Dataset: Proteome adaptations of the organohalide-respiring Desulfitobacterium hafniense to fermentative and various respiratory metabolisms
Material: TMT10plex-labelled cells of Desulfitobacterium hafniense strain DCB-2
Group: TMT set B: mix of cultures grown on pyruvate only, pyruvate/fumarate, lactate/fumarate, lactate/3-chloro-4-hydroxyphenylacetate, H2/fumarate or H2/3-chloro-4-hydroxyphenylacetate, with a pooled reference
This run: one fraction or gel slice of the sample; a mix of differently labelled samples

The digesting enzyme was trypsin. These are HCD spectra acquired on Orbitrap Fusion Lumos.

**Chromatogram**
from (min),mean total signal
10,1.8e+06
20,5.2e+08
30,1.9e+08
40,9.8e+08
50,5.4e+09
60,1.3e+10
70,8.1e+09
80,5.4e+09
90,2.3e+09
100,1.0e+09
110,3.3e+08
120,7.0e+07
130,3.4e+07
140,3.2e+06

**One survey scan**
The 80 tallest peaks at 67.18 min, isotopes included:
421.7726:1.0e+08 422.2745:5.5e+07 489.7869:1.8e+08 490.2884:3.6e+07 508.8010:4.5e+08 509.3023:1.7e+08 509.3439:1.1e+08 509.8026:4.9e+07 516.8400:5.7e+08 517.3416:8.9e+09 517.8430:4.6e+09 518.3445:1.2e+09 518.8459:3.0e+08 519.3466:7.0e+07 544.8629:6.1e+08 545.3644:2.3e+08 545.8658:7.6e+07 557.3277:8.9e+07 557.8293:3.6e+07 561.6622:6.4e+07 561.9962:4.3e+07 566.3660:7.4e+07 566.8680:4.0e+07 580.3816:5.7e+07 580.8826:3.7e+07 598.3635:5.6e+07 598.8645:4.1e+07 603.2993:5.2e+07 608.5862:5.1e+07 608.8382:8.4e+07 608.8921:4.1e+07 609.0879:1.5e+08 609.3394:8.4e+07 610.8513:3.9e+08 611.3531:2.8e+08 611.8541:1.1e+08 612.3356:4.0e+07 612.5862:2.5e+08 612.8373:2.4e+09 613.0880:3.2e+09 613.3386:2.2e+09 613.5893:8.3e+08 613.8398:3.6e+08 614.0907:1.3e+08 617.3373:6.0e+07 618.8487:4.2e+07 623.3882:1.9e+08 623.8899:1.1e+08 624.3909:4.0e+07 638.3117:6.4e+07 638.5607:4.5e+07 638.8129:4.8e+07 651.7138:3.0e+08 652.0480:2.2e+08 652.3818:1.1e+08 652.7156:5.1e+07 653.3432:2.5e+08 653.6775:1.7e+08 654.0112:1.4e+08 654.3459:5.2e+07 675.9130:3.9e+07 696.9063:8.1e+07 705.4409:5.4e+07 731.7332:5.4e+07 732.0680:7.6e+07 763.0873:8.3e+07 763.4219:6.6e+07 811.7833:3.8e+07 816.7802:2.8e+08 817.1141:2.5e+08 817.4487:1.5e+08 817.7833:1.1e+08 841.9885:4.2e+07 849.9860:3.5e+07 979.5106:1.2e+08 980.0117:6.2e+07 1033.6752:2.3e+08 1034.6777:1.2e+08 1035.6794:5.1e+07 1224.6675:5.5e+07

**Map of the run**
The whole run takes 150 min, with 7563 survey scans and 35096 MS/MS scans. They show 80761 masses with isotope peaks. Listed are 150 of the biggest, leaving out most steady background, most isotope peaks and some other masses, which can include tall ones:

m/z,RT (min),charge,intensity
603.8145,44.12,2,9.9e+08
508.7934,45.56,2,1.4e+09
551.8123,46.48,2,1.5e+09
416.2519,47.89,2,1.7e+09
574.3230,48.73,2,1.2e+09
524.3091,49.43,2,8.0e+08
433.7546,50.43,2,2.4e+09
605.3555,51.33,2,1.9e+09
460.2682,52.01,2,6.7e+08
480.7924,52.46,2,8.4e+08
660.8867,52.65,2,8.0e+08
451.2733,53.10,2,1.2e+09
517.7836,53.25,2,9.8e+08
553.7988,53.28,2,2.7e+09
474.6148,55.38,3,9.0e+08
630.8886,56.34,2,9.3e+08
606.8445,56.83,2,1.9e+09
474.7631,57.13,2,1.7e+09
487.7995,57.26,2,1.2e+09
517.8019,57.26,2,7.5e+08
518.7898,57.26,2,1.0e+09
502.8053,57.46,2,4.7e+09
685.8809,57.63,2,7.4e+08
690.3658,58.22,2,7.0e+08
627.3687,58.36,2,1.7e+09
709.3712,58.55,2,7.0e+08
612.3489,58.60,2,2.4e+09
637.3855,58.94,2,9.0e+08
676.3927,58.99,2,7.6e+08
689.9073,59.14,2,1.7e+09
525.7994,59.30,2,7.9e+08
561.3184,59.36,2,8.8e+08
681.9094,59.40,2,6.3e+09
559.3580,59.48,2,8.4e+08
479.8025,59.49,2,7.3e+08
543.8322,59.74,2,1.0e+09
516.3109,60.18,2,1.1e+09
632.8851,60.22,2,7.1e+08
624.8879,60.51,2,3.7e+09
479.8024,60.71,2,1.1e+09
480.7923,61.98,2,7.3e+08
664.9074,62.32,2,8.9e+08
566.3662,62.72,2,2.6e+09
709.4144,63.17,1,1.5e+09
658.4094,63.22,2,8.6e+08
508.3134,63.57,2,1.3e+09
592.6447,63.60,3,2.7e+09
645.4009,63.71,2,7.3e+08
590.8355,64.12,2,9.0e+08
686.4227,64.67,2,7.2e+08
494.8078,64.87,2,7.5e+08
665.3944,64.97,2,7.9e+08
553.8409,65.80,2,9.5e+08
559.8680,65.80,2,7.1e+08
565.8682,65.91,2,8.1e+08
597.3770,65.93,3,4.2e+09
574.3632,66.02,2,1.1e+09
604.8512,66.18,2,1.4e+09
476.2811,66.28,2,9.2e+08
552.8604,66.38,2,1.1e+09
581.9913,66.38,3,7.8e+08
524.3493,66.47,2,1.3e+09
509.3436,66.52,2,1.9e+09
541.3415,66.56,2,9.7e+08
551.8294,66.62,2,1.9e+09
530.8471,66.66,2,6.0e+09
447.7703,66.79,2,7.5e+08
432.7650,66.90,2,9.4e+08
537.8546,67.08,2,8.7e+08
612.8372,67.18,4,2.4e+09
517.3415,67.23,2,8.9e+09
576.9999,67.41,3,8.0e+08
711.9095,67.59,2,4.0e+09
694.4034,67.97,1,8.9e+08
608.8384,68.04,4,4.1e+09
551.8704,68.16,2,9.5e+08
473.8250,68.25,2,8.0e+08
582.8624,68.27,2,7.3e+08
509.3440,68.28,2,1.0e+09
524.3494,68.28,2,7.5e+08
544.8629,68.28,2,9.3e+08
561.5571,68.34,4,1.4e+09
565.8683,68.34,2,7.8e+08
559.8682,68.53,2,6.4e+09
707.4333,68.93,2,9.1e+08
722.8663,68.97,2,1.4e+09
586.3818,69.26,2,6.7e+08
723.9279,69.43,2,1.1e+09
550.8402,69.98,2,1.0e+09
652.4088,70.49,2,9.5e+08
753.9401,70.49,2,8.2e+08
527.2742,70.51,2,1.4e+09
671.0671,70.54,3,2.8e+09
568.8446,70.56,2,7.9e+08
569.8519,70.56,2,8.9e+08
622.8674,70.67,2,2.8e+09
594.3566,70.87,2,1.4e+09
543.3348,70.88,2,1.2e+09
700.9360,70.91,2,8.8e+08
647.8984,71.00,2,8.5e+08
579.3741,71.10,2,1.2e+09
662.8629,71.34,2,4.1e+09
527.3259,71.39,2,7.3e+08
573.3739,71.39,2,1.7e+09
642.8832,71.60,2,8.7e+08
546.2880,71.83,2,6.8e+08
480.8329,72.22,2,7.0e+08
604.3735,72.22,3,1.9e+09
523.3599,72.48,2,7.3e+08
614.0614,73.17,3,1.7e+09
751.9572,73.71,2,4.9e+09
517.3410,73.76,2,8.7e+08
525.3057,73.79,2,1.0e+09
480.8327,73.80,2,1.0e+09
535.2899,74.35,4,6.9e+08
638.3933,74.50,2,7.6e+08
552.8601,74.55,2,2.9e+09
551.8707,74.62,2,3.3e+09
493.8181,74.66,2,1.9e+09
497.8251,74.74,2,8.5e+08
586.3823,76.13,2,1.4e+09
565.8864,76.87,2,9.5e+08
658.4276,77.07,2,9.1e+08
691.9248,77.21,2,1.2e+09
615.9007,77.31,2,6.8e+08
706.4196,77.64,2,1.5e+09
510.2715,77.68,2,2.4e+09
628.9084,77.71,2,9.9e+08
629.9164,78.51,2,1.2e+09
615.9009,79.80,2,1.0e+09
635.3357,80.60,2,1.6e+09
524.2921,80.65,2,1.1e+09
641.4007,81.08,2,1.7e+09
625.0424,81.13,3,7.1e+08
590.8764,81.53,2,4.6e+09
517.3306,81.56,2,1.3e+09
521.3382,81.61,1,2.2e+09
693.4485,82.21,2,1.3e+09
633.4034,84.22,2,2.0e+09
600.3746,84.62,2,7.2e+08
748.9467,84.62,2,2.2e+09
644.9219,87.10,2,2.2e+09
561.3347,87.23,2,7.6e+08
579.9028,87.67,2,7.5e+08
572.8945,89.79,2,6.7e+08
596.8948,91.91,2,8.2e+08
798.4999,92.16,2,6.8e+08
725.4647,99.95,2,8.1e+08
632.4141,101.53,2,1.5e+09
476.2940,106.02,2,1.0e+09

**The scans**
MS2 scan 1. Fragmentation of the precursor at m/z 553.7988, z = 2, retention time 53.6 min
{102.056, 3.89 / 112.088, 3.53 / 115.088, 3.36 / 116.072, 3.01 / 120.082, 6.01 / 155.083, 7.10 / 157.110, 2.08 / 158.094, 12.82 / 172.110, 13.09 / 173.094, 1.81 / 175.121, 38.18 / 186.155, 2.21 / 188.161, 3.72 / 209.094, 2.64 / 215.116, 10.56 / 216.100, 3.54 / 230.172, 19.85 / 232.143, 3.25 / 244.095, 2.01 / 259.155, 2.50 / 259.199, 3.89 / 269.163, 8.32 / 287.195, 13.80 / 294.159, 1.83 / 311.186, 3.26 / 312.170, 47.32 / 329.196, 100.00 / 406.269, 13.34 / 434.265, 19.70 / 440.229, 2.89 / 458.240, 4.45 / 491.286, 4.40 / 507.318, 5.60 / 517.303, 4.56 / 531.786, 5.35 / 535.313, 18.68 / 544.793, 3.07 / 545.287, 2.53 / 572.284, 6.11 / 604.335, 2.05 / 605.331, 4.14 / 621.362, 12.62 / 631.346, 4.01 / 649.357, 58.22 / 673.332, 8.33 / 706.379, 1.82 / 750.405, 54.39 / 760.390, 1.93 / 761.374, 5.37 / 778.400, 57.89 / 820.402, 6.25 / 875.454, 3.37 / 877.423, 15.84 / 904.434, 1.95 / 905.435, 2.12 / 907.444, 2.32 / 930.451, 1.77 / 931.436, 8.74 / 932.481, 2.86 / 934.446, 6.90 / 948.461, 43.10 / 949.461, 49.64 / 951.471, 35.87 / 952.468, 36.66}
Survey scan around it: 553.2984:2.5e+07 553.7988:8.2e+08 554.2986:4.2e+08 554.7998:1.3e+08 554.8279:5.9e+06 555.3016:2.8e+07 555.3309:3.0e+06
Assignments: 175.12 (y1) | 232.14 (y2) | 329.20 (y3) | 458.24 (y4) | 572.28 (y5) | 673.33 (y6) | 820.40 (y7) | 287.20 (b1) | 434.27 (b2) | 535.31 (b3) | 649.36 (b4) | 778.40 (b5) | 875.45 (b6) | 932.48 (b7) | 157.11 (y1-H2O) | 158.09 (y1-NH3) | 215.12 (y2-NH3) | 311.19 (y3-H2O) | 312.17 (y3-NH3) | 440.23 (y4-H2O) | 517.30 (b3-H2O) | 631.35 (b4-H2O) | 760.39 (b5-H2O) | 761.37 (b5-NH3) | 259.20 (a1) | 406.27 (a2) | 507.32 (a3) | 621.36 (a4) | 750.41 (a5) | 544.79 (precursor-H2O++) | 545.29 (precursor-NH3++) | 155.08 (int. PG) | 216.10 (int. TN) | 244.10 (int. NE) | 102.06 (E immonium) | 112.09 (R-NH3 immonium) | 120.08 (F immonium) | 230.17 (whole tag)
Possible sequences:
- (tmt)-GFTNEPGR (prob. 0.99)
From: Uncharacterized protein (Dhaf_0281, B8G0T0)

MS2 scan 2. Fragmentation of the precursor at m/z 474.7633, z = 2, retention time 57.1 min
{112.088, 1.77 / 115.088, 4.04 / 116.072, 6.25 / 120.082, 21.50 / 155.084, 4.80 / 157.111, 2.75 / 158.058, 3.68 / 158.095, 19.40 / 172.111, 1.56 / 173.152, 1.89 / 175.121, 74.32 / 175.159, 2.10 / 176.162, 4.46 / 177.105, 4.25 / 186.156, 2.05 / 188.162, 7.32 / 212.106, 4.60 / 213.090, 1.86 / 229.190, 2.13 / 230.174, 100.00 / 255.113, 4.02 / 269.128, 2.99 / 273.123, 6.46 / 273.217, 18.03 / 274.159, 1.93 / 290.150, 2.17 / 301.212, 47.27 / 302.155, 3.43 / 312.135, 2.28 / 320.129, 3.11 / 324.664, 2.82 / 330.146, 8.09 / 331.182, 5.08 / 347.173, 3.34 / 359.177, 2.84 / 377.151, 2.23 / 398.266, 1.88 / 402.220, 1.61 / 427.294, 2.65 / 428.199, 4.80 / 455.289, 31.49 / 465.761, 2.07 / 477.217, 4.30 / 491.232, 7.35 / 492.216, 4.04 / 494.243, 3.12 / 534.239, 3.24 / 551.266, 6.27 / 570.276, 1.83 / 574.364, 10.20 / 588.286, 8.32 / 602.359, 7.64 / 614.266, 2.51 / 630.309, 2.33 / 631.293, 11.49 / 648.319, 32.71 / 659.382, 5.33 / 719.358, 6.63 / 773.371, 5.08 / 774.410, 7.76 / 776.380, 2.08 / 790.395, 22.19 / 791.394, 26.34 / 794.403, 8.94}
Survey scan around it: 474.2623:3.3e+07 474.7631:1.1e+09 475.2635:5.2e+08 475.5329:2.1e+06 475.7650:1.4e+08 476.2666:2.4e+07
Assignments: 175.12 (y1) | 290.15 (y2) | 347.17 (y3) | 494.24 (y4) | 551.27 (y5) | 648.32 (y6) | 324.66 (y6++) | 301.21 (b1) | 398.27 (b2) | 455.29 (b3) | 602.36 (b4) | 659.38 (b5) | 774.41 (b6) | 157.11 (y1-H2O) | 158.10 (y1-NH3) | 273.12 (y2-NH3) | 330.15 (y3-NH3) | 477.22 (y4-NH3) | 534.24 (y5-NH3) | 630.31 (y6-H2O) | 631.29 (y6-NH3) | 273.22 (a1) | 427.29 (a3) | 574.36 (a4) | 465.76 (precursor-H2O++) | 155.08 (int. PG) | 302.16 (int. PGF) | 320.13 (int. FGD) | 359.18 (int. PGFG) | 377.15 (int. GFGD) | 112.09 (R-NH3 immonium) | 120.08 (F immonium) | 230.17 (whole tag)
Possible sequences:
- (tmt)-APGFGDR (prob. 0.99)
From: Chaperonin GroEL (groEL, B8FNT7)

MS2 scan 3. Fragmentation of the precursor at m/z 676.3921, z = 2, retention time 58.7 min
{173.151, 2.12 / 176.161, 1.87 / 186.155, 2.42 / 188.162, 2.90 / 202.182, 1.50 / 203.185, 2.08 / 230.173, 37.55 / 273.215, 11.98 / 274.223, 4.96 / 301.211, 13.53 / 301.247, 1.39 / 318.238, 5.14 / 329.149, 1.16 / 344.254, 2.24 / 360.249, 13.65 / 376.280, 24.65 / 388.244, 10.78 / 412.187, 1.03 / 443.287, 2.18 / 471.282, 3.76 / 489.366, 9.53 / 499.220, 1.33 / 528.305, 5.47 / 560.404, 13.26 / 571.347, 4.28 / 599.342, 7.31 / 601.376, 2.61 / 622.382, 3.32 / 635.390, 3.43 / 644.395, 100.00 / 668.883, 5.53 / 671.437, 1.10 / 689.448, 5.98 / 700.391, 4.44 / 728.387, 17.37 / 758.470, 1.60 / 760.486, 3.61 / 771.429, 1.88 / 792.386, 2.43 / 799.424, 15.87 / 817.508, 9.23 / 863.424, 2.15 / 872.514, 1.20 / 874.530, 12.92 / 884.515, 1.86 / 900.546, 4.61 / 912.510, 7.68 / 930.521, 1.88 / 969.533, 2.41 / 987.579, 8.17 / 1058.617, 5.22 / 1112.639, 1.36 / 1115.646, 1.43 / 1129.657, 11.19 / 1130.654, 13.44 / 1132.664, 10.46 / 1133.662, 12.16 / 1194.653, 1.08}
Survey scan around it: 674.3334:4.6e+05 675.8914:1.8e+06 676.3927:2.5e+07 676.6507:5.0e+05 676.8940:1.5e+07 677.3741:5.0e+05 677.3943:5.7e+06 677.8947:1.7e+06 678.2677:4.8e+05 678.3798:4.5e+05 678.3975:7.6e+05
Assignments: 376.28 (y1) | 489.37 (y2) | 560.40 (y3) | 689.45 (y4) | 760.49 (y5) | 817.51 (y6) | 301.21 (b1) | 388.24 (b2) | 792.39 (b6) | 863.42 (b7) | 671.44 (y4-H2O) | 900.55 (y7-CH4SO) | 987.58 (y8-CH4SO) | 471.28 (b3-CH4SO) | 528.31 (b4-CH4SO) | 599.34 (b5-CH4SO) | 728.39 (b6-CH4SO) | 799.42 (b7-CH4SO) | 912.51 (b8-CH4SO) | 273.22 (a1) | 360.25 (a2) | 644.40 (precursor-CH4SO++) | 329.15 (int. GAEA) | 230.17 (whole tag)
Possible sequences:
- (tmt)-ASM(ox)GAEAIK(tmt) (prob. 0.99)
From: DNA-directed RNA polymerase subunit beta' (rpoC, Q250N9)

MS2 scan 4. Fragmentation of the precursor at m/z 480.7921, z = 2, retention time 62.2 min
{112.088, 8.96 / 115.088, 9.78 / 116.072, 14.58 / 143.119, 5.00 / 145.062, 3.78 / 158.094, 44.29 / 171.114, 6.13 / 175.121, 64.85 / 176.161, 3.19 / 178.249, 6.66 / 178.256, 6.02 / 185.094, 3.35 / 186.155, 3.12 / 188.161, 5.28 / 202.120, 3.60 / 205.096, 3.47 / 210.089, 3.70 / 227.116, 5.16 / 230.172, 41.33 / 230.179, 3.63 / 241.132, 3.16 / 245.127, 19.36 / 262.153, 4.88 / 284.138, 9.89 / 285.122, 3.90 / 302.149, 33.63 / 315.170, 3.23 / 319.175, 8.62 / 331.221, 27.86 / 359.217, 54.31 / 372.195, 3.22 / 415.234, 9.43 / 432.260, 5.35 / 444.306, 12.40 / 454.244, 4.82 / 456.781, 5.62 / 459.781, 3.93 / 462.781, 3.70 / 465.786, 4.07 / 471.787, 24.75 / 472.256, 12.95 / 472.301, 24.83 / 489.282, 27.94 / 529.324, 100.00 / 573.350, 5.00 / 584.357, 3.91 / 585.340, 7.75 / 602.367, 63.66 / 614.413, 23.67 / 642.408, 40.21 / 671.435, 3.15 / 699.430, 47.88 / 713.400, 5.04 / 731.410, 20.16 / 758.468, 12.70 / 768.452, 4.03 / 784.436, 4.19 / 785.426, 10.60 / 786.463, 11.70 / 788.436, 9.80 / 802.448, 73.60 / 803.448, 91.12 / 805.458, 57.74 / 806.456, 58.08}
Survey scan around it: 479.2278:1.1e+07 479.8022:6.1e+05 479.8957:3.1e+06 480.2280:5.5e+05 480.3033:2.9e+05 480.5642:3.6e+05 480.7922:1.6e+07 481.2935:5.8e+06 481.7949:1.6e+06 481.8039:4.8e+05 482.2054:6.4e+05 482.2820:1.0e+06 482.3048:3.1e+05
Assignments: 175.12 (y1) | 262.15 (y2) | 319.18 (y3) | 432.26 (y4) | 489.28 (y5) | 602.37 (y6) | 359.22 (b1) | 472.30 (b2) | 529.32 (b3) | 642.41 (b4) | 699.43 (b5) | 786.46 (b6) | 158.09 (y1-NH3) | 245.13 (y2-NH3) | 302.15 (y3-NH3) | 415.23 (y4-NH3) | 472.26 (y5-NH3) | 584.36 (y6-H2O) | 585.34 (y6-NH3) | 768.45 (b6-H2O) | 331.22 (a1) | 444.31 (a2) | 614.41 (a4) | 671.44 (a5) | 758.47 (a6) | 471.79 (precursor-H2O++) | 143.12 (int. IG-CO) | 145.06 (int. GS) | 171.11 (int. IG) | 315.17 (int. GLGS) | 112.09 (R-NH3 immonium) | 230.17 (whole tag)
Possible sequences:
- (tmt)-EIGLGSR (prob. 0.99)
From: Pyruvate:ferredoxin oxidoreductase (Dhaf_0054, B8FY18)

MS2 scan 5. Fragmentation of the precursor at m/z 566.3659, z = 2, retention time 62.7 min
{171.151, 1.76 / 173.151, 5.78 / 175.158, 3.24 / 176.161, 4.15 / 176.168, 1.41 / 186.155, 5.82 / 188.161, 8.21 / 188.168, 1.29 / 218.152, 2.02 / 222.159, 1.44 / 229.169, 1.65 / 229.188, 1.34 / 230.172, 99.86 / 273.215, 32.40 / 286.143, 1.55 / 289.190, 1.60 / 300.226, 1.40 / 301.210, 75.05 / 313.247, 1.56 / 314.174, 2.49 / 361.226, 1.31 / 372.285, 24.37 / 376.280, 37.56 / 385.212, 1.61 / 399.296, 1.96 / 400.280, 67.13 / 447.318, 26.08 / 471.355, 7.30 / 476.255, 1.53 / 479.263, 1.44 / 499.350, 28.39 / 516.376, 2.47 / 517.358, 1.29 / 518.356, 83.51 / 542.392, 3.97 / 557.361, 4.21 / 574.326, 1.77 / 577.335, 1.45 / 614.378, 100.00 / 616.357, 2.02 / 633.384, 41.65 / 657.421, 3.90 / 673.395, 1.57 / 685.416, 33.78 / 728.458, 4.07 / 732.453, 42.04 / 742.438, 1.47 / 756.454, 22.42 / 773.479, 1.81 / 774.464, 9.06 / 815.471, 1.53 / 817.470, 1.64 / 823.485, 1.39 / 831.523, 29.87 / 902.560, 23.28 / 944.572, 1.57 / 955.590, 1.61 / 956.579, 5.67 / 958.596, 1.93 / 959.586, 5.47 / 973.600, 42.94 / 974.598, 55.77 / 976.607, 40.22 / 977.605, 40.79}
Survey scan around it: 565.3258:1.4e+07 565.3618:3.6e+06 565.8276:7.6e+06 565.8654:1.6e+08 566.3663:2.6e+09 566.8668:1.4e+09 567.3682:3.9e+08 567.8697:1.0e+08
Assignments: 376.28 (y1) | 447.32 (y2) | 518.36 (y3) | 633.38 (y4) | 732.45 (y5) | 831.52 (y6) | 301.21 (b1) | 400.28 (b2) | 499.35 (b3) | 614.38 (b4) | 685.42 (b5) | 756.45 (b6) | 616.36 (y4-NH3) | 273.22 (a1) | 372.29 (a2) | 471.36 (a3) | 657.42 (a5) | 728.46 (a6) | 557.36 (precursor-H2O++) | 286.14 (int. VDA) | 314.17 (int. VVD) | 385.21 (int. VVDA) | 230.17 (whole tag)
Possible sequences:
- (tmt)-AVVDAAK(tmt) (prob. 0.99)
From: Uncharacterized protein (Dhaf_3720, B8FRH6)

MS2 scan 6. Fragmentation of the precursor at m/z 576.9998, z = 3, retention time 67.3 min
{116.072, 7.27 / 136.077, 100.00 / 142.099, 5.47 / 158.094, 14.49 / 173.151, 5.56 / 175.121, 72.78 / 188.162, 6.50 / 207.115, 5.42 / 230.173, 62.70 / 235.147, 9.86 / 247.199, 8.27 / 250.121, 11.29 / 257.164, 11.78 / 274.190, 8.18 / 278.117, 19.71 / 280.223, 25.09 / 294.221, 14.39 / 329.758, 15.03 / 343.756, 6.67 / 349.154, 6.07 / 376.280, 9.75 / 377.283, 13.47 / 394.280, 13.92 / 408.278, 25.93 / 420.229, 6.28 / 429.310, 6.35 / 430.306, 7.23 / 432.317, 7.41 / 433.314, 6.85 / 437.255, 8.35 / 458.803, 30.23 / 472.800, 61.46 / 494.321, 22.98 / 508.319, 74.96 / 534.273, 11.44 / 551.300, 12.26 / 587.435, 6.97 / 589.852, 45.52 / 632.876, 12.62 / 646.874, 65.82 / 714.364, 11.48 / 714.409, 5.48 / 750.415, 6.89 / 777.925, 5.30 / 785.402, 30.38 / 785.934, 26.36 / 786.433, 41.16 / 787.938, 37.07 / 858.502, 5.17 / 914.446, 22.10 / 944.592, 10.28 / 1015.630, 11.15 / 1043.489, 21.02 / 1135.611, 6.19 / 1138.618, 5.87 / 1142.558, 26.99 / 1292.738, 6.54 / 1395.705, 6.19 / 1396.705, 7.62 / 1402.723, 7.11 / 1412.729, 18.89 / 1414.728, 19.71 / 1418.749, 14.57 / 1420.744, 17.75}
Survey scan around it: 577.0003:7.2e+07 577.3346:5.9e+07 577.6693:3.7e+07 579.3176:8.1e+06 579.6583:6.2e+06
Assignments: 175.12 (y1) | 274.19 (y2) | 437.26 (y3) | 551.30 (y4) | 714.36 (y5) | 785.40 (y6) | 914.45 (y7) | 1043.49 (y8) | 1142.56 (y9) | 587.44 (b1) | 294.22 (b1++) | 343.76 (b2++) | 408.28 (b3++) | 944.59 (b4) | 472.80 (b4++) | 1015.63 (b5) | 508.32 (b5++) | 589.85 (b6++) | 1292.74 (b7) | 646.87 (b7++) | 158.09 (y1-NH3) | 257.16 (y2-NH3) | 420.23 (y3-NH3) | 534.27 (y4-NH3) | 250.12 (int. YN-CO) | 278.12 (int. YN) | 349.15 (int. AYN) | 136.08 (Y immonium) | 230.17 (whole tag)
Possible sequences:
- (tmt)-K(tmt)VEEAYNYVR (prob. 0.99)
From: Small ribosomal subunit protein uS2 (rpsB, B8FRG5)

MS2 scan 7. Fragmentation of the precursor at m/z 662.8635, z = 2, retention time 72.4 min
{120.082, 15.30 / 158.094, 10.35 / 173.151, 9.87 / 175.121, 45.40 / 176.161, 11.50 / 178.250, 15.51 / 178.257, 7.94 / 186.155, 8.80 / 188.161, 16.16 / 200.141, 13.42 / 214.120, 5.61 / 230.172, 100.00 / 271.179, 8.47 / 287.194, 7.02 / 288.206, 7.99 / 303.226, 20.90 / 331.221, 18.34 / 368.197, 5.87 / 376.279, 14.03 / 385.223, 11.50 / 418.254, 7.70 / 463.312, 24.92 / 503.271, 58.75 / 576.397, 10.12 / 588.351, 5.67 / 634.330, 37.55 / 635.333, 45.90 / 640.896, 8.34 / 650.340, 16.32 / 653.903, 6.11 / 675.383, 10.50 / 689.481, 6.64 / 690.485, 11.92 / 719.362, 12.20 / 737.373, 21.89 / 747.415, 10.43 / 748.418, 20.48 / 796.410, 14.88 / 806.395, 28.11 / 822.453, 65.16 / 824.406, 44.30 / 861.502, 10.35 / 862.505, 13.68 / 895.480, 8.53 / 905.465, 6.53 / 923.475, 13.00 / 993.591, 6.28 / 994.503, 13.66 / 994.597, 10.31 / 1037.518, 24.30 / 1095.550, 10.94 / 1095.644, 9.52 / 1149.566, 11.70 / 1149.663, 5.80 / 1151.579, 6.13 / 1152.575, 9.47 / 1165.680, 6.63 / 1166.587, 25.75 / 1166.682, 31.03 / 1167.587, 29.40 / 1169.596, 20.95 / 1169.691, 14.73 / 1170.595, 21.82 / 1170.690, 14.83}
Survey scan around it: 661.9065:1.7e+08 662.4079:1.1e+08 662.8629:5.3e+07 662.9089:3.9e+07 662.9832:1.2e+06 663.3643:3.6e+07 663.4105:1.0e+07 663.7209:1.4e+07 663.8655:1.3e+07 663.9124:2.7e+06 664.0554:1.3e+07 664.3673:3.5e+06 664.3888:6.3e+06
Assignments: 175.12 (y1) | 288.21 (y2) | 588.35 (y5) | 675.38 (y6) | 822.45 (y7) | 994.50 (y9) | 331.22 (b1) | 503.27 (b3) | 650.34 (b4) | 737.37 (b5) | 824.41 (b6) | 923.48 (b7) | 1037.52 (b8) | 158.09 (y1-NH3) | 271.18 (y2-NH3) | 385.22 (y3-NH3) | 719.36 (b5-H2O) | 806.40 (b6-H2O) | 905.47 (b7-H2O) | 303.23 (a1) | 796.41 (a6) | 895.48 (a7) | 120.08 (F immonium) | 230.17 (whole tag)
Possible sequences:
- (tmt)-TGDFSSVNIR (prob. 0.99)
From: Putative cell wall binding repeat 2-containing protein (Dhaf_4483, B8FWI6)
Likely interfering peptide: (tmt)-TSTDLISK(tmt) (2+, m/z 661.91): 376.28 (y1) | 418.25 (b2) | 463.31 (y2) | 576.40 (y3) | 634.33 (b4) | 689.48 (y4) | 747.42 (b5)

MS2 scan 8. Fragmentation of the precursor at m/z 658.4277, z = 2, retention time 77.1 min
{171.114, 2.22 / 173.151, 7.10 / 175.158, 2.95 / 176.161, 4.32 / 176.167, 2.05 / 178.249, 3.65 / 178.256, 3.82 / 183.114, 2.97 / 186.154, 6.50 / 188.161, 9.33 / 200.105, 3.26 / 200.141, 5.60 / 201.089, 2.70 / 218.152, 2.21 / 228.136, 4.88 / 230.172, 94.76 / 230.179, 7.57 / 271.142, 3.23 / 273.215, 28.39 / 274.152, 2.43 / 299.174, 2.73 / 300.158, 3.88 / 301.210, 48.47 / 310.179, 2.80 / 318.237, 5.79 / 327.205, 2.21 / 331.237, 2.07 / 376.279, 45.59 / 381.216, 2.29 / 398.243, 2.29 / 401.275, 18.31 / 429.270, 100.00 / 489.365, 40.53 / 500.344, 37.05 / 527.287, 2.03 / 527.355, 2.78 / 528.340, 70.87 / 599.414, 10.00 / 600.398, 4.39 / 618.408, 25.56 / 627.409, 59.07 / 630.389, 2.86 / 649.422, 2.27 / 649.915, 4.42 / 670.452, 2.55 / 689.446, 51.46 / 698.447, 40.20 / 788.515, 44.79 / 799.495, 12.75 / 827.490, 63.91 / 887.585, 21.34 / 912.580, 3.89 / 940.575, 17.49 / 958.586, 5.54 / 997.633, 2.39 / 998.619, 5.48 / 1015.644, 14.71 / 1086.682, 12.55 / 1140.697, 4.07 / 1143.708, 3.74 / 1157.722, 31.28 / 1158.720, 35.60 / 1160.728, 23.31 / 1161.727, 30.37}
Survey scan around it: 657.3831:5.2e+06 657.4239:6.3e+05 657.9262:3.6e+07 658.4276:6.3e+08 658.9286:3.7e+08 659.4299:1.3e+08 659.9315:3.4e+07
Assignments: 376.28 (y1) | 489.37 (y2) | 618.41 (y3) | 689.45 (y4) | 788.52 (y5) | 887.59 (y6) | 1015.64 (y7) | 301.21 (b1) | 429.27 (b2) | 528.34 (b3) | 627.41 (b4) | 698.45 (b5) | 827.49 (b6) | 940.58 (b7) | 600.40 (y3-H2O) | 997.63 (y7-H2O) | 998.62 (y7-NH3) | 273.22 (a1) | 401.28 (a2) | 500.34 (a3) | 599.41 (a4) | 670.45 (a5) | 799.50 (a6) | 912.58 (a7) | 649.42 (precursor-H2O++) | 649.92 (precursor-NH3++) | 171.11 (int. VA) | 200.14 (int. QV-CO) | 201.09 (int. AE) | 228.14 (int. QV) | 300.16 (int. VAE) | 327.21 (int. QVV) | 398.24 (int. QVVA) | 230.17 (whole tag)
Possible sequences:
- (tmt)-AQVVAEIK(tmt) (prob. 0.99)
From: Large ribosomal subunit protein uL10 (rplJ, B8G1V2)

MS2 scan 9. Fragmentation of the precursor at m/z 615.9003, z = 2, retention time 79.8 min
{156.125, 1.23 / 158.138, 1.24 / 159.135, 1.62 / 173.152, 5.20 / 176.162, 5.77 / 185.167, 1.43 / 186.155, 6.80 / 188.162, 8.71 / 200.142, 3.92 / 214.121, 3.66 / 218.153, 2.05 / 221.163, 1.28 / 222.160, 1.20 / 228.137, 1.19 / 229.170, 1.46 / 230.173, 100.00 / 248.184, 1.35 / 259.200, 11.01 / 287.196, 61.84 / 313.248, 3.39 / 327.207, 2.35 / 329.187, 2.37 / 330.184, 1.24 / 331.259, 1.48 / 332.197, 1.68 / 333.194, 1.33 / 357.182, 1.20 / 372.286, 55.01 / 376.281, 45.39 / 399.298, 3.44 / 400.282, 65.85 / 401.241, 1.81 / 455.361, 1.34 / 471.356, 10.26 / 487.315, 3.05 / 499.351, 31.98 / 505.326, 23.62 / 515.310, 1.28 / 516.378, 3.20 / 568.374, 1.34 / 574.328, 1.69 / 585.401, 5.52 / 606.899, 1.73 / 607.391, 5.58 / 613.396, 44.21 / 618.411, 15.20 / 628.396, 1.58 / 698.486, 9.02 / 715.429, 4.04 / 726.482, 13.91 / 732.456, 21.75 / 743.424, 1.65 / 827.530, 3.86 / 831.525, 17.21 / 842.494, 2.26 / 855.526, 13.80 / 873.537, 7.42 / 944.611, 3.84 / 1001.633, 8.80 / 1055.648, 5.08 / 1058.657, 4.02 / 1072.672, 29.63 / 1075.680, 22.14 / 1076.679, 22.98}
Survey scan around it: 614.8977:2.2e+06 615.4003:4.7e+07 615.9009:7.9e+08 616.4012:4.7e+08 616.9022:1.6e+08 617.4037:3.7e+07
Assignments: 376.28 (y1) | 505.33 (y2) | 618.41 (y3) | 732.46 (y4) | 831.53 (y5) | 944.61 (y6) | 287.20 (b1) | 400.28 (b2) | 499.35 (b3) | 613.40 (b4) | 726.48 (b5) | 855.53 (b6) | 487.32 (y2-H2O) | 715.43 (y4-NH3) | 259.20 (a1) | 372.29 (a2) | 471.36 (a3) | 585.40 (a4) | 698.49 (a5) | 827.53 (a6) | 606.90 (precursor-H2O++) | 607.39 (precursor-NH3++) | 200.14 (int. NL-CO) | 214.12 (int. VN) | 228.14 (int. NL) | 327.21 (int. IVN) | 357.18 (int. NLE) | 230.17 (whole tag)
Possible sequences:
- (tmt)-GIVNLEK(tmt) (prob. 0.99)
From: Formate--tetrahydrofolate ligase 1 (fhs1, Q251P8)

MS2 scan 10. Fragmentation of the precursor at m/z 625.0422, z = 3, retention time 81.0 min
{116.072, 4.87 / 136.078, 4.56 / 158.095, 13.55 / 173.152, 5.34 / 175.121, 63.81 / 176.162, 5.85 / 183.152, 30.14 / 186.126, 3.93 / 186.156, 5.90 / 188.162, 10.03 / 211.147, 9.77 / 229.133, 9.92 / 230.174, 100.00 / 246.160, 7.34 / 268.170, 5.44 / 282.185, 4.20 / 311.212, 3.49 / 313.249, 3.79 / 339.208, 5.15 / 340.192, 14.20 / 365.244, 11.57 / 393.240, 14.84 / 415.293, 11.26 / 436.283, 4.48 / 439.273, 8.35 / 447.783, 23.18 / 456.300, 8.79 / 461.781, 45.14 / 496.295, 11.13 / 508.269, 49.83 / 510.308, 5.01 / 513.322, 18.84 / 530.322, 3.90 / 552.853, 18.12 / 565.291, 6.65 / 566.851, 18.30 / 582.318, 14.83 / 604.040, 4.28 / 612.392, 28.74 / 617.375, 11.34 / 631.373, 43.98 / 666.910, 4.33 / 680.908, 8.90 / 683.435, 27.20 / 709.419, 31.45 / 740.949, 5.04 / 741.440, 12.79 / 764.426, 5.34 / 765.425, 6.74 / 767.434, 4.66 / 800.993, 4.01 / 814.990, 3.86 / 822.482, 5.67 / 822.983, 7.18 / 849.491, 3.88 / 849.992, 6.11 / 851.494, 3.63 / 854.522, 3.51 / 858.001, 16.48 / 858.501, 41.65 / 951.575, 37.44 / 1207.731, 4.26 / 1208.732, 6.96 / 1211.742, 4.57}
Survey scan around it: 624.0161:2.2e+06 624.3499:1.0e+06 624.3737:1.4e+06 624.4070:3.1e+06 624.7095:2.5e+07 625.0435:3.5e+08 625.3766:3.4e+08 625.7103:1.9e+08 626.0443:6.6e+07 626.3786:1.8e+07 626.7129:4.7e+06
Assignments: 175.12 (y1) | 246.16 (y2) | 456.30 (y4) | 513.32 (y5) | 612.39 (y6) | 741.44 (y7) | 854.52 (y8) | 951.58 (y9) | 683.44 (y11++) | 740.95 (y12++) | 393.24 (b1) | 508.27 (b2) | 565.29 (b3) | 461.78 (b4++) | 510.31 (b5++) | 566.85 (b6++) | 631.37 (b7++) | 680.91 (b8++) | 709.42 (b9++) | 158.10 (y1-NH3) | 229.13 (y2-NH3) | 439.27 (y4-NH3) | 496.30 (y5-NH3) | 365.24 (a1) | 183.15 (int. PI-CO) | 211.15 (int. PI) | 268.17 (int. GPL) | 282.19 (int. PLA) | 339.21 (int. GPLA) | 340.19 (int. PIE) | 415.29 (int. GK(tmt)) | 530.32 (int. DGK(tmt)) | 136.08 (Y immonium) | 230.17 (whole tag)
Possible sequences:
- (tmt)-YDGK(tmt)PIEVGPLAR (prob. 0.99)
From: Hydrogen:quinone oxidoreductase (Dhaf_2742, B8FWF6)

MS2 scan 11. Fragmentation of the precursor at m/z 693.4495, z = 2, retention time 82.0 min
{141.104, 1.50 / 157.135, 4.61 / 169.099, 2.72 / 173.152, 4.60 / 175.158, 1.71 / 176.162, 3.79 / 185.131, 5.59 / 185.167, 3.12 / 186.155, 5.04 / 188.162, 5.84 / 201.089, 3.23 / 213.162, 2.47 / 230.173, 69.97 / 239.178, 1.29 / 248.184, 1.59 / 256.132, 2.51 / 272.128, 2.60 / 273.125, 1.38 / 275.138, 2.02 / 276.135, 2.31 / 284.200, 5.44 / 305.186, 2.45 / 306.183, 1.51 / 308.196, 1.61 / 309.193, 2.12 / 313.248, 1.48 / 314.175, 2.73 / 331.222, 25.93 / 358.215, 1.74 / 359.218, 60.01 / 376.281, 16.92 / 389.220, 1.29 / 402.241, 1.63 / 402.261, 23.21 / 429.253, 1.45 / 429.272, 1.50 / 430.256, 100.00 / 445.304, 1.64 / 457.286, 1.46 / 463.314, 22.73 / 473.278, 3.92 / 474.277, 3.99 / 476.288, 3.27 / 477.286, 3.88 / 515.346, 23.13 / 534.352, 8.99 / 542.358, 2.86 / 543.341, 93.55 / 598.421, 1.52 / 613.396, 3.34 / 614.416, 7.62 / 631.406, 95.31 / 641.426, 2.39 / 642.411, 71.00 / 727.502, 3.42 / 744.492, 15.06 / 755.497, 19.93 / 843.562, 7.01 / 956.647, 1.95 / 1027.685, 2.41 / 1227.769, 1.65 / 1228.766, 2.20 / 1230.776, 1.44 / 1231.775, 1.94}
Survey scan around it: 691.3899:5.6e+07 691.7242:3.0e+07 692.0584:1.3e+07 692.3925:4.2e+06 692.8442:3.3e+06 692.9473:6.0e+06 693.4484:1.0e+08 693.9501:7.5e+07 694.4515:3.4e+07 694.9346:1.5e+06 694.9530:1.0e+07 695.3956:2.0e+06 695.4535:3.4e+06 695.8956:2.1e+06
Assignments: 376.28 (y1) | 463.31 (y2) | 534.35 (y3) | 631.41 (y4) | 744.49 (y5) | 843.56 (y6) | 956.65 (y7) | 1027.69 (y8) | 359.22 (b1) | 430.26 (b2) | 543.34 (b3) | 642.41 (b4) | 755.50 (b5) | 445.30 (y2-H2O) | 613.40 (y4-H2O) | 331.22 (a1) | 402.26 (a2) | 515.35 (a3) | 614.42 (a4) | 727.50 (a5) | 141.10 (int. PA-CO) | 157.14 (int. AI-CO) | 169.10 (int. PA) | 185.13 (int. AI) | 185.17 (int. IV-CO) | 213.16 (int. IV) | 256.13 (int. PAS) | 284.20 (int. AIV) | 230.17 (whole tag)
Possible sequences:
- (tmt)-EAIVIPASK(tmt) (prob. 0.99)
From: Histone family protein DNA-binding protein (Dhaf_0135, B8FZC1)

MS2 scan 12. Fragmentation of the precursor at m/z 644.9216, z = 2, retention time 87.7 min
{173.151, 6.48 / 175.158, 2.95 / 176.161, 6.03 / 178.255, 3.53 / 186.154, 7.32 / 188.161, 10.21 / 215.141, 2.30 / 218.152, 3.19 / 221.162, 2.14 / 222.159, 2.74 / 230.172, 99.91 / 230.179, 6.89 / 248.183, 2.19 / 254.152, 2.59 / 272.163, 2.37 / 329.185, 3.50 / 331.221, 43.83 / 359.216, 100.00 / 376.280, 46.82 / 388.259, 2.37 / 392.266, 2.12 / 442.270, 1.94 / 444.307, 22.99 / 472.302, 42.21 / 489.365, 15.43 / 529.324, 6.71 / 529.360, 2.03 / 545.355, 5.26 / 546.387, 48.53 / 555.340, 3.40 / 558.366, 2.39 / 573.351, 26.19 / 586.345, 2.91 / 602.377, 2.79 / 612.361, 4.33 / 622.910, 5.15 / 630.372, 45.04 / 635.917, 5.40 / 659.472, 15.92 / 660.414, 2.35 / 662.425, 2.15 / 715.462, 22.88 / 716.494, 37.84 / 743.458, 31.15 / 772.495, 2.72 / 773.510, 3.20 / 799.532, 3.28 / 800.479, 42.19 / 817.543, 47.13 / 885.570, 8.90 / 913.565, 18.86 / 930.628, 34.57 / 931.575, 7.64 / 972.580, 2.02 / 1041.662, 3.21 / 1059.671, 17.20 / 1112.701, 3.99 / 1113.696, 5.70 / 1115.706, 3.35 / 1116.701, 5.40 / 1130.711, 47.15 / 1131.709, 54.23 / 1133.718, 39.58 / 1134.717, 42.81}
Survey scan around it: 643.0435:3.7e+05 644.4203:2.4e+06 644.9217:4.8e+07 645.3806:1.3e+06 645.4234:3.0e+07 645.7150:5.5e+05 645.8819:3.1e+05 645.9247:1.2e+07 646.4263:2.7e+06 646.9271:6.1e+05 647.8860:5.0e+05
Assignments: 376.28 (y1) | 489.37 (y2) | 546.39 (y3) | 659.47 (y4) | 716.49 (y5) | 817.54 (y6) | 930.63 (y7) | 359.22 (b1) | 472.30 (b2) | 573.35 (b3) | 630.37 (b4) | 743.46 (b5) | 800.48 (b6) | 913.57 (b7) | 529.36 (y3-NH3) | 799.53 (y6-H2O) | 555.34 (b3-H2O) | 612.36 (b4-H2O) | 331.22 (a1) | 444.31 (a2) | 545.36 (a3) | 602.38 (a4) | 715.46 (a5) | 885.57 (a7) | 635.92 (precursor-H2O++) | 215.14 (int. IT) | 254.15 (int. ITG-H2O) | 272.16 (int. ITG) | 329.19 (int. TGLG) | 230.17 (whole tag)
Possible sequences:
- (tmt)-EITGLGLK(tmt) (prob. 0.99)
From: Large ribosomal subunit protein bL12 (rplL, B8G1V3)

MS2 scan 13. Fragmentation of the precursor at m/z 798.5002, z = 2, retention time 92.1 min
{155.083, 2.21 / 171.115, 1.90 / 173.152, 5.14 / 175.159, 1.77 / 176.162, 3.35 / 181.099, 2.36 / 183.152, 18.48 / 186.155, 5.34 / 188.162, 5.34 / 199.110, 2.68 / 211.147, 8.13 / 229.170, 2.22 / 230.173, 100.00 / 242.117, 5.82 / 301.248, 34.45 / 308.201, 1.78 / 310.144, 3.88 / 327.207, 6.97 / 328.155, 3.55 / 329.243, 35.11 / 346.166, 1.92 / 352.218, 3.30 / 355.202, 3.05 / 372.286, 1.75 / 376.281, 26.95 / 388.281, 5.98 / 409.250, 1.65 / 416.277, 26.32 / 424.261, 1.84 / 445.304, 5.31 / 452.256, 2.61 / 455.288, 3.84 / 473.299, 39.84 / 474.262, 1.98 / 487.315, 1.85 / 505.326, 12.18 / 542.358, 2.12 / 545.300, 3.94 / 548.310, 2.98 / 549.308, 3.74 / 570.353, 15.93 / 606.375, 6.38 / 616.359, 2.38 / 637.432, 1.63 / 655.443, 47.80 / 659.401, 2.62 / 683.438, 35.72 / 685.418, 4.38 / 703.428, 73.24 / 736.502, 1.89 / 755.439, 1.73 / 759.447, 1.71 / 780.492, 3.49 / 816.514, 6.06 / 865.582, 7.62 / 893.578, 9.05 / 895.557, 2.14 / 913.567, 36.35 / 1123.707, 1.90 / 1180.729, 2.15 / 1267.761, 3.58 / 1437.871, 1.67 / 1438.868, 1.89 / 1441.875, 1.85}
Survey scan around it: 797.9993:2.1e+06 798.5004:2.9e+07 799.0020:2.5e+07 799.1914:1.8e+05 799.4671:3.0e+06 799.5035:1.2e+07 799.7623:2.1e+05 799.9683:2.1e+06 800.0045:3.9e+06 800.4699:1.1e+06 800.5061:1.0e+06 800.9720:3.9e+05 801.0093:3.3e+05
Assignments: 376.28 (y1) | 505.33 (y2) | 606.38 (y3) | 703.43 (y4) | 816.51 (y5) | 913.57 (y6) | 1123.71 (y8) | 1180.73 (y9) | 1267.76 (y10) | 329.24 (b1) | 416.28 (b2) | 473.30 (b3) | 570.35 (b4) | 683.44 (b5) | 780.49 (b6) | 893.58 (b7) | 487.32 (y2-H2O) | 685.42 (y4-H2O) | 895.56 (y6-H2O) | 455.29 (b3-H2O) | 301.25 (a1) | 388.28 (a2) | 445.30 (a3) | 542.36 (a4) | 655.44 (a5) | 865.58 (a7) | 155.08 (int. GP) | 171.12 (int. PT-CO) | 181.10 (int. PT-H2O) | 183.15 (int. PI-CO) | 199.11 (int. PT) | 211.15 (int. PI) | 242.12 (int. SGP) | 308.20 (int. PIP) | 310.14 (int. PTE-H2O) | 328.16 (int. PTE) | 355.20 (int. SGPI) | 409.25 (int. PLPT) | 230.17 (whole tag)
Possible sequences:
- (tmt)-VSGPIPLPTEK(tmt) (prob. 0.99)
From: Small ribosomal subunit protein uS10 (rpsJ, B8G1W5)

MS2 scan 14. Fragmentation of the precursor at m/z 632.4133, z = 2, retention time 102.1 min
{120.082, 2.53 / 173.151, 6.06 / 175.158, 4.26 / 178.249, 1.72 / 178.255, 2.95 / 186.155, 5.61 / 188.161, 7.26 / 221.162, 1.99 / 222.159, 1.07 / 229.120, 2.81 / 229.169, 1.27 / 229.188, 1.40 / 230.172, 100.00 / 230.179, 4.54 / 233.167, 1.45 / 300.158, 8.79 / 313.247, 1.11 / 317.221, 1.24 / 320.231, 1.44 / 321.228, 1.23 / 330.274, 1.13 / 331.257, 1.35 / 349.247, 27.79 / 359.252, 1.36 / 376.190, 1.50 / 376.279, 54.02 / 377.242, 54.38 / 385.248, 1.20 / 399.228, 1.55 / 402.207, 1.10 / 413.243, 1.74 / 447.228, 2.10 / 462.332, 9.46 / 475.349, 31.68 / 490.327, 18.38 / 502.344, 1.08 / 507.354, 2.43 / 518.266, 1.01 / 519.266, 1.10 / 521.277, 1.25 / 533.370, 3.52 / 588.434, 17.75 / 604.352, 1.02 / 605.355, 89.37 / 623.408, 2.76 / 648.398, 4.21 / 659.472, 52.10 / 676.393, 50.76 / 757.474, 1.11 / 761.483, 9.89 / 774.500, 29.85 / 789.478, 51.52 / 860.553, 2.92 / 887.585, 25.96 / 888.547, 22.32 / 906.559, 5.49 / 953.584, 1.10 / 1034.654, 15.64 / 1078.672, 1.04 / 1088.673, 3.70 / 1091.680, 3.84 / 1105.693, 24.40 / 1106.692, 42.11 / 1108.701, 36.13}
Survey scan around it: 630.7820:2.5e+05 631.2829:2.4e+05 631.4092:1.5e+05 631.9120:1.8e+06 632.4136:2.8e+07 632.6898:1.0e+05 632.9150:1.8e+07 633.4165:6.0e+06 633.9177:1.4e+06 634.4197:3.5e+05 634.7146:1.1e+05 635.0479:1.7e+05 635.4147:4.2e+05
Assignments: 376.28 (y1) | 475.35 (y2) | 588.43 (y3) | 659.47 (y4) | 774.50 (y5) | 887.59 (y6) | 377.24 (b1) | 490.33 (b2) | 605.36 (b3) | 676.39 (b4) | 789.48 (b5) | 888.55 (b6) | 359.25 (y1-NH3) | 757.47 (y5-NH3) | 349.25 (a1) | 462.33 (a2) | 648.40 (a4) | 761.48 (a5) | 860.55 (a6) | 623.41 (precursor-H2O++) | 229.12 (int. ID) | 300.16 (int. IDA) | 399.23 (int. DALV) | 413.24 (int. IDAL) | 120.08 (F immonium) | 230.17 (whole tag)
Possible sequences:
- (tmt)-FIDALVK(tmt) (prob. 0.99)
From: Peptidoglycan-binding LysM (Dhaf_2242, B8FSR2)

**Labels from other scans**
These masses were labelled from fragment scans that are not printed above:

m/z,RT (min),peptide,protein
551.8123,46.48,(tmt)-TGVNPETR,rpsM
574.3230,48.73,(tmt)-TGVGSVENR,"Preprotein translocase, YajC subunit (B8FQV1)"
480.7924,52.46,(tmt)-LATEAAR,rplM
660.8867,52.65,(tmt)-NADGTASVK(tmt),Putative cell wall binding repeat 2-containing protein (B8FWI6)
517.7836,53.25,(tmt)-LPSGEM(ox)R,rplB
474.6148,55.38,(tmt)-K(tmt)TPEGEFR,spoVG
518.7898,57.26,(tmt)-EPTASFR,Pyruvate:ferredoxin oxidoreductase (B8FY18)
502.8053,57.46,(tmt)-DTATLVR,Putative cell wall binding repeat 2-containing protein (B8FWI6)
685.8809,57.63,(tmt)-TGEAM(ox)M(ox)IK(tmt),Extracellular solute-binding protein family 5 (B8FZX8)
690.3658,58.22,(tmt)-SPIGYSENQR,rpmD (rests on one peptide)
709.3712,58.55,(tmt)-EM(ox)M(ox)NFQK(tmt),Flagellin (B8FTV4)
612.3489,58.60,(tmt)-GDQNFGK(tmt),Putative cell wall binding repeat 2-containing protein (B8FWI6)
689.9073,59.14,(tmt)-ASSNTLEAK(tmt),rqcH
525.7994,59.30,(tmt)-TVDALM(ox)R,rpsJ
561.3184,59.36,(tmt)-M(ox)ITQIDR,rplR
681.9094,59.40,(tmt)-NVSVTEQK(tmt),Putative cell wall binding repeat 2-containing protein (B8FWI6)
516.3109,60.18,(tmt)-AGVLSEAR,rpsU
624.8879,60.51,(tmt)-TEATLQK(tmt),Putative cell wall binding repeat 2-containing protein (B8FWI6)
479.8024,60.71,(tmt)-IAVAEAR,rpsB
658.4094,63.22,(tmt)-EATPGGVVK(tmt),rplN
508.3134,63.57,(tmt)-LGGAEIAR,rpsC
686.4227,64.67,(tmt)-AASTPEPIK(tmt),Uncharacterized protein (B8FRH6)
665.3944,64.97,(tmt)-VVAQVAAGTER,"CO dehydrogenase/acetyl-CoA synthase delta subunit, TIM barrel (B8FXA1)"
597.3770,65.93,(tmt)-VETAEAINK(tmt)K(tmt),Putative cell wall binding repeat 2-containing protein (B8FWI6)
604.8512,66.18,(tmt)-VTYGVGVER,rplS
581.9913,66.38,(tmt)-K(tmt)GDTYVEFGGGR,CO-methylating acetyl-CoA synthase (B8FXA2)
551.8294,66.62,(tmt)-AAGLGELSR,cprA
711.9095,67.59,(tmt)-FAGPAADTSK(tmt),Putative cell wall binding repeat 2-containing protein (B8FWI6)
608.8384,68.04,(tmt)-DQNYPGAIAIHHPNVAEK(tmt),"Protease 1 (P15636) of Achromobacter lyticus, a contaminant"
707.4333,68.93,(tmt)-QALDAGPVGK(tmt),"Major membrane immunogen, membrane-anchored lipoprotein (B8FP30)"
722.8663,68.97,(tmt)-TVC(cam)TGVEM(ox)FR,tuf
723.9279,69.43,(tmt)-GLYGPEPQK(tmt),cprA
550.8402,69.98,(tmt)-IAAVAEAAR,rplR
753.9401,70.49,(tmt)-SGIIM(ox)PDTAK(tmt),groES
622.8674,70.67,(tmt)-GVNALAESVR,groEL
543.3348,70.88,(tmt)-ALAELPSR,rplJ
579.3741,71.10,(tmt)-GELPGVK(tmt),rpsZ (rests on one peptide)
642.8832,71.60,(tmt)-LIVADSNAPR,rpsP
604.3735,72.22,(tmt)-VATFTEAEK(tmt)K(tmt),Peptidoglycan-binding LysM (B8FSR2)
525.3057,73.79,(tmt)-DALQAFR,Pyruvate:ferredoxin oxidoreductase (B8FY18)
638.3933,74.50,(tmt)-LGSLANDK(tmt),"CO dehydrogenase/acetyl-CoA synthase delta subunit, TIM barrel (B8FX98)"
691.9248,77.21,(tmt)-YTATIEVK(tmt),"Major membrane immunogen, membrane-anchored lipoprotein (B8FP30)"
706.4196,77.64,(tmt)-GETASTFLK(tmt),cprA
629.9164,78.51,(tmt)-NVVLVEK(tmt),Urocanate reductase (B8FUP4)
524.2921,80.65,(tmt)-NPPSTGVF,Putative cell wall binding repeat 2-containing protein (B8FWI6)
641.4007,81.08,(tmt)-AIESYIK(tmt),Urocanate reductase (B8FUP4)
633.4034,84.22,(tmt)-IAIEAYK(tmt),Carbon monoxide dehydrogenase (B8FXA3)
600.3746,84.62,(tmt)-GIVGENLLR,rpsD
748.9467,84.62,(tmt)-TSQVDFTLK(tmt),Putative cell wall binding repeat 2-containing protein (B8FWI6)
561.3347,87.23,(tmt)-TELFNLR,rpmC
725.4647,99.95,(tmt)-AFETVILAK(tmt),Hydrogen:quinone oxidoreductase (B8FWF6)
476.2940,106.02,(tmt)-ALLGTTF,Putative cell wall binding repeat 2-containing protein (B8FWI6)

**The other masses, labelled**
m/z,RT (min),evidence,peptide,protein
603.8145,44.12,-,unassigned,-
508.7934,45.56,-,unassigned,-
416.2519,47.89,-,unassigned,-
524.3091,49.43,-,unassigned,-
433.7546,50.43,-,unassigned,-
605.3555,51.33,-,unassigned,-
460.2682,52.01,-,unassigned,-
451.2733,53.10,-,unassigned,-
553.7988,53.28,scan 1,(tmt)-GFTNEPGR,Uncharacterized protein (B8G0T0)
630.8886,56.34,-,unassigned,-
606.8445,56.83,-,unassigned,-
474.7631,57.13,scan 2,(tmt)-APGFGDR,groEL
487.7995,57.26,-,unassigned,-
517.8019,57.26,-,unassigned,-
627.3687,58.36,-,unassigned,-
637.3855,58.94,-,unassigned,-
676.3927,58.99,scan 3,(tmt)-ASM(ox)GAEAIK(tmt),rpoC
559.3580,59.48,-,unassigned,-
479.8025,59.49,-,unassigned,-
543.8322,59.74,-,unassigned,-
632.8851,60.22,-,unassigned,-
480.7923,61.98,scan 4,(tmt)-EIGLGSR,Pyruvate:ferredoxin oxidoreductase (B8FY18)
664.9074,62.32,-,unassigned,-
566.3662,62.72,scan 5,(tmt)-AVVDAAK(tmt),Uncharacterized protein (B8FRH6)
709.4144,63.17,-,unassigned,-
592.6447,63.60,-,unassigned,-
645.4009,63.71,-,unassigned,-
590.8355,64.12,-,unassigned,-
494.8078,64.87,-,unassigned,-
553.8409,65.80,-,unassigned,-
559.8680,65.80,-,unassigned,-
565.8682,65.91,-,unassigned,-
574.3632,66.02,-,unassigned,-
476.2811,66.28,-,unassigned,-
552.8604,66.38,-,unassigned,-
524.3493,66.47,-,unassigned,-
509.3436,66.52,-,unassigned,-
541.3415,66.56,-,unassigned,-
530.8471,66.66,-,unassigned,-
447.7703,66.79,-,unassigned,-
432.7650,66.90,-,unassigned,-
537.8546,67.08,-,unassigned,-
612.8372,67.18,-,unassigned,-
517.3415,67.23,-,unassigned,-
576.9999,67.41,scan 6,(tmt)-K(tmt)VEEAYNYVR,rpsB
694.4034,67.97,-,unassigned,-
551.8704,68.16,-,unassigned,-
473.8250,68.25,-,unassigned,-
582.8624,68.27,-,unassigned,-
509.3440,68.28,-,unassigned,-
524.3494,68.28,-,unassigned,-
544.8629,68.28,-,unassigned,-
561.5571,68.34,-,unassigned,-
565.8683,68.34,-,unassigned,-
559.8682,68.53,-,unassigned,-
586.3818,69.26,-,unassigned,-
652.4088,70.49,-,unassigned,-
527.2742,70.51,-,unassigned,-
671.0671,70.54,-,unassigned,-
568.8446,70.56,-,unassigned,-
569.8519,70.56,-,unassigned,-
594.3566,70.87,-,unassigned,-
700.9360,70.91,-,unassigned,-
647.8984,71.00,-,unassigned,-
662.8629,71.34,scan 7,(tmt)-TGDFSSVNIR,Putative cell wall binding repeat 2-containing protein (B8FWI6)
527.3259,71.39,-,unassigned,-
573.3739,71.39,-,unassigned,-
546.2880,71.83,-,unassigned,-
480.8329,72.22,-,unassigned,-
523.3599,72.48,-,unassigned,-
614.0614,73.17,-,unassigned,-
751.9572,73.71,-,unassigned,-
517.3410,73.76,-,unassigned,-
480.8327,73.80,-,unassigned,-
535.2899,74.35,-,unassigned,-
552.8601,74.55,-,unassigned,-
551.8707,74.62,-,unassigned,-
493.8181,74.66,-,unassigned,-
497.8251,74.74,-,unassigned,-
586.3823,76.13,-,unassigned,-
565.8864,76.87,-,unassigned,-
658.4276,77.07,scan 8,(tmt)-AQVVAEIK(tmt),rplJ
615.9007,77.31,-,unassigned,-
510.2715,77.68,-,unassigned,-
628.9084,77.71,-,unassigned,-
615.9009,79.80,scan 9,(tmt)-GIVNLEK(tmt),fhs1
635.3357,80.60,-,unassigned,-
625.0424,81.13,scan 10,(tmt)-YDGK(tmt)PIEVGPLAR,Hydrogen:quinone oxidoreductase (B8FWF6)
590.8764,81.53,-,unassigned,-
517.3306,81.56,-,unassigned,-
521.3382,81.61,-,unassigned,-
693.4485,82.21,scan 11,(tmt)-EAIVIPASK(tmt),Histone family protein DNA-binding protein (B8FZC1)
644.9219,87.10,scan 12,(tmt)-EITGLGLK(tmt),rplL
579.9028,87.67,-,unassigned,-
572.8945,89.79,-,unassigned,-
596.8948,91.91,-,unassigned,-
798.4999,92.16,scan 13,(tmt)-VSGPIPLPTEK(tmt),rpsJ
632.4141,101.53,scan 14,(tmt)-FIDALVK(tmt),Peptidoglycan-binding LysM (B8FSR2)

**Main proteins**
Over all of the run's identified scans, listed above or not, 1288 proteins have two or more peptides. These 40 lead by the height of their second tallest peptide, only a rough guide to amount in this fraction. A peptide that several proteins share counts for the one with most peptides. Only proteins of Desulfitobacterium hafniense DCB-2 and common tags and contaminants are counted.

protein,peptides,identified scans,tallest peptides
"Putative cell wall binding repeat 2-containing protein (Dhaf_4483, B8FWI6)",84,170,6.3e+09 4.7e+09 4.2e+09
"Chaperonin GroEL (groEL, B8FNT7)",18,31,2.8e+09 1.7e+09 4.4e+08
"Peptidoglycan-binding LysM (Dhaf_2242, B8FSR2)",25,45,1.9e+09 1.5e+09 3.9e+08
"3-chloro-4-hydroxyphenylacetate reductive dehalogenase (cprA, P81594)",20,37,1.9e+09 1.5e+09 1.1e+09
"Urocanate reductase (Dhaf_4309, B8FUP4)",19,38,1.7e+09 1.2e+09 6.7e+08
"Pyruvate:ferredoxin oxidoreductase (Dhaf_0054, B8FY18)",33,58,1.0e+09 1.0e+09 7.3e+08
"Major membrane immunogen, membrane-anchored lipoprotein (Dhaf_1503, B8FP30)",14,35,1.2e+09 9.1e+08 5.9e+08
"Large ribosomal subunit protein uL10 (rplJ, B8G1V2)",11,15,1.2e+09 9.1e+08 4.8e+08
"Large ribosomal subunit protein uL18 (rplR, B8G1Y2)",4,5,1.0e+09 8.8e+08 5.1e+08
"Small ribosomal subunit protein uS2 (rpsB, B8FRG5)",8,13,1.1e+09 8.0e+08 8.9e+07
"Uncharacterized protein (Dhaf_3720, B8FRH6)",18,36,2.6e+09 7.2e+08 6.3e+08
"Hydrogen:quinone oxidoreductase (Dhaf_2742, B8FWF6)",13,18,8.1e+08 7.1e+08 6.0e+08
"Small ribosomal subunit protein uS10 (rpsJ, B8G1W5)",3,6,7.9e+08 6.8e+08 2.8e+06
"CO-methylating acetyl-CoA synthase (Dhaf_2797, B8FXA2)",17,44,7.8e+08 6.5e+08 4.0e+08
"Transcriptional regulator, AbrB family (Dhaf_0065, B8FY29)",8,10,6.3e+08 6.2e+08 8.4e+07
"Putative septation protein SpoVG (spoVG, B8FY54)",4,9,9.0e+08 6.2e+08 9.8e+07
"Small ribosomal subunit protein uS13 (rpsM, B8G1Z1)",5,9,1.5e+09 6.1e+08 2.9e+08
"Carbon monoxide dehydrogenase (Dhaf_2798, B8FXA3)",21,34,2.0e+09 5.9e+08 4.3e+08
"Large ribosomal subunit protein uL15 (rplO, B8G1Y5)",7,9,6.4e+08 5.9e+08 1.5e+08
"Co-chaperonin GroES (groES, B8FNT6)",2,5,8.2e+08 5.4e+08
"Extracellular solute-binding protein family 5 (Dhaf_3016, B8FZX8)",16,35,7.4e+08 4.9e+08 4.1e+08
"4-phytase (Dhaf_0453, B8G1Z7)",16,22,6.2e+08 4.9e+08 1.7e+08
"Flagellin (Dhaf_4189, B8FTV4)",13,20,7.0e+08 4.9e+08 4.7e+08
"CO dehydrogenase/acetyl-CoA synthase delta subunit, TIM barrel (Dhaf_2793, B8FX98)",9,13,7.6e+08 4.8e+08 2.8e+08
"CO dehydrogenase/acetyl-CoA synthase delta subunit, TIM barrel (Dhaf_2796, B8FXA1)",15,21,7.9e+08 4.6e+08 2.7e+08
"Formate--tetrahydrofolate ligase 1 (fhs1, Q251P8)",15,27,1.0e+09 3.9e+08 3.7e+08
"Citryl-CoA lyase (Dhaf_3086, B8G048)",11,22,5.2e+08 3.9e+08 1.9e+08
"Large ribosomal subunit protein uL6 (rplF, B8G1Y1)",5,11,4.4e+08 3.9e+08 2.0e+08
"Nicotinate-nucleotide--dimethylbenzimidazole phosphoribosyltransferase (cobT, B8G2F3)",8,20,3.9e+08 3.8e+08 2.6e+08
"ATP-dependent Clp protease proteolytic subunit 1 (clpP1, Q250C6)",8,10,4.1e+08 3.7e+08 2.1e+08
"Small ribosomal subunit protein uS19 (rpsS, B8G1X0)",7,10,7.2e+08 3.6e+08 2.0e+08
"Large ribosomal subunit protein uL29 (rpmC, B8G1X4)",3,7,7.6e+08 3.5e+08 3.0e+06
"Chaperone protein DnaK (dnaK, B8FUN4)",20,41,3.7e+08 3.4e+08 3.3e+08
"Dihydropteroate synthase DHPS (Dhaf_2792, B8FX97)",15,24,4.6e+08 3.4e+08 6.9e+07
"Small ribosomal subunit protein uS3 (rpsC, B8G1X2)",6,9,1.3e+09 3.3e+08 2.8e+08
"Large ribosomal subunit protein uL1 (rplA, B8G1V1)",3,6,5.0e+08 3.3e+08 2.6e+08
"Putative K(+)-stimulated pyrophosphate-energized sodium pump (hppA, B8FXV7)",14,23,3.1e+08 3.1e+08 2.2e+08
"Rubrerythrin (Dhaf_2235, B8FSQ7)",7,11,3.3e+08 3.1e+08 1.6e+08
"Extracellular ligand-binding receptor (Dhaf_4926, B8G0I4)",10,18,5.1e+08 3.0e+08 1.8e+08
"Small ribosomal subunit protein uS7 (rpsG, B8G1W2)",8,17,4.0e+08 3.0e+08 1.6e+08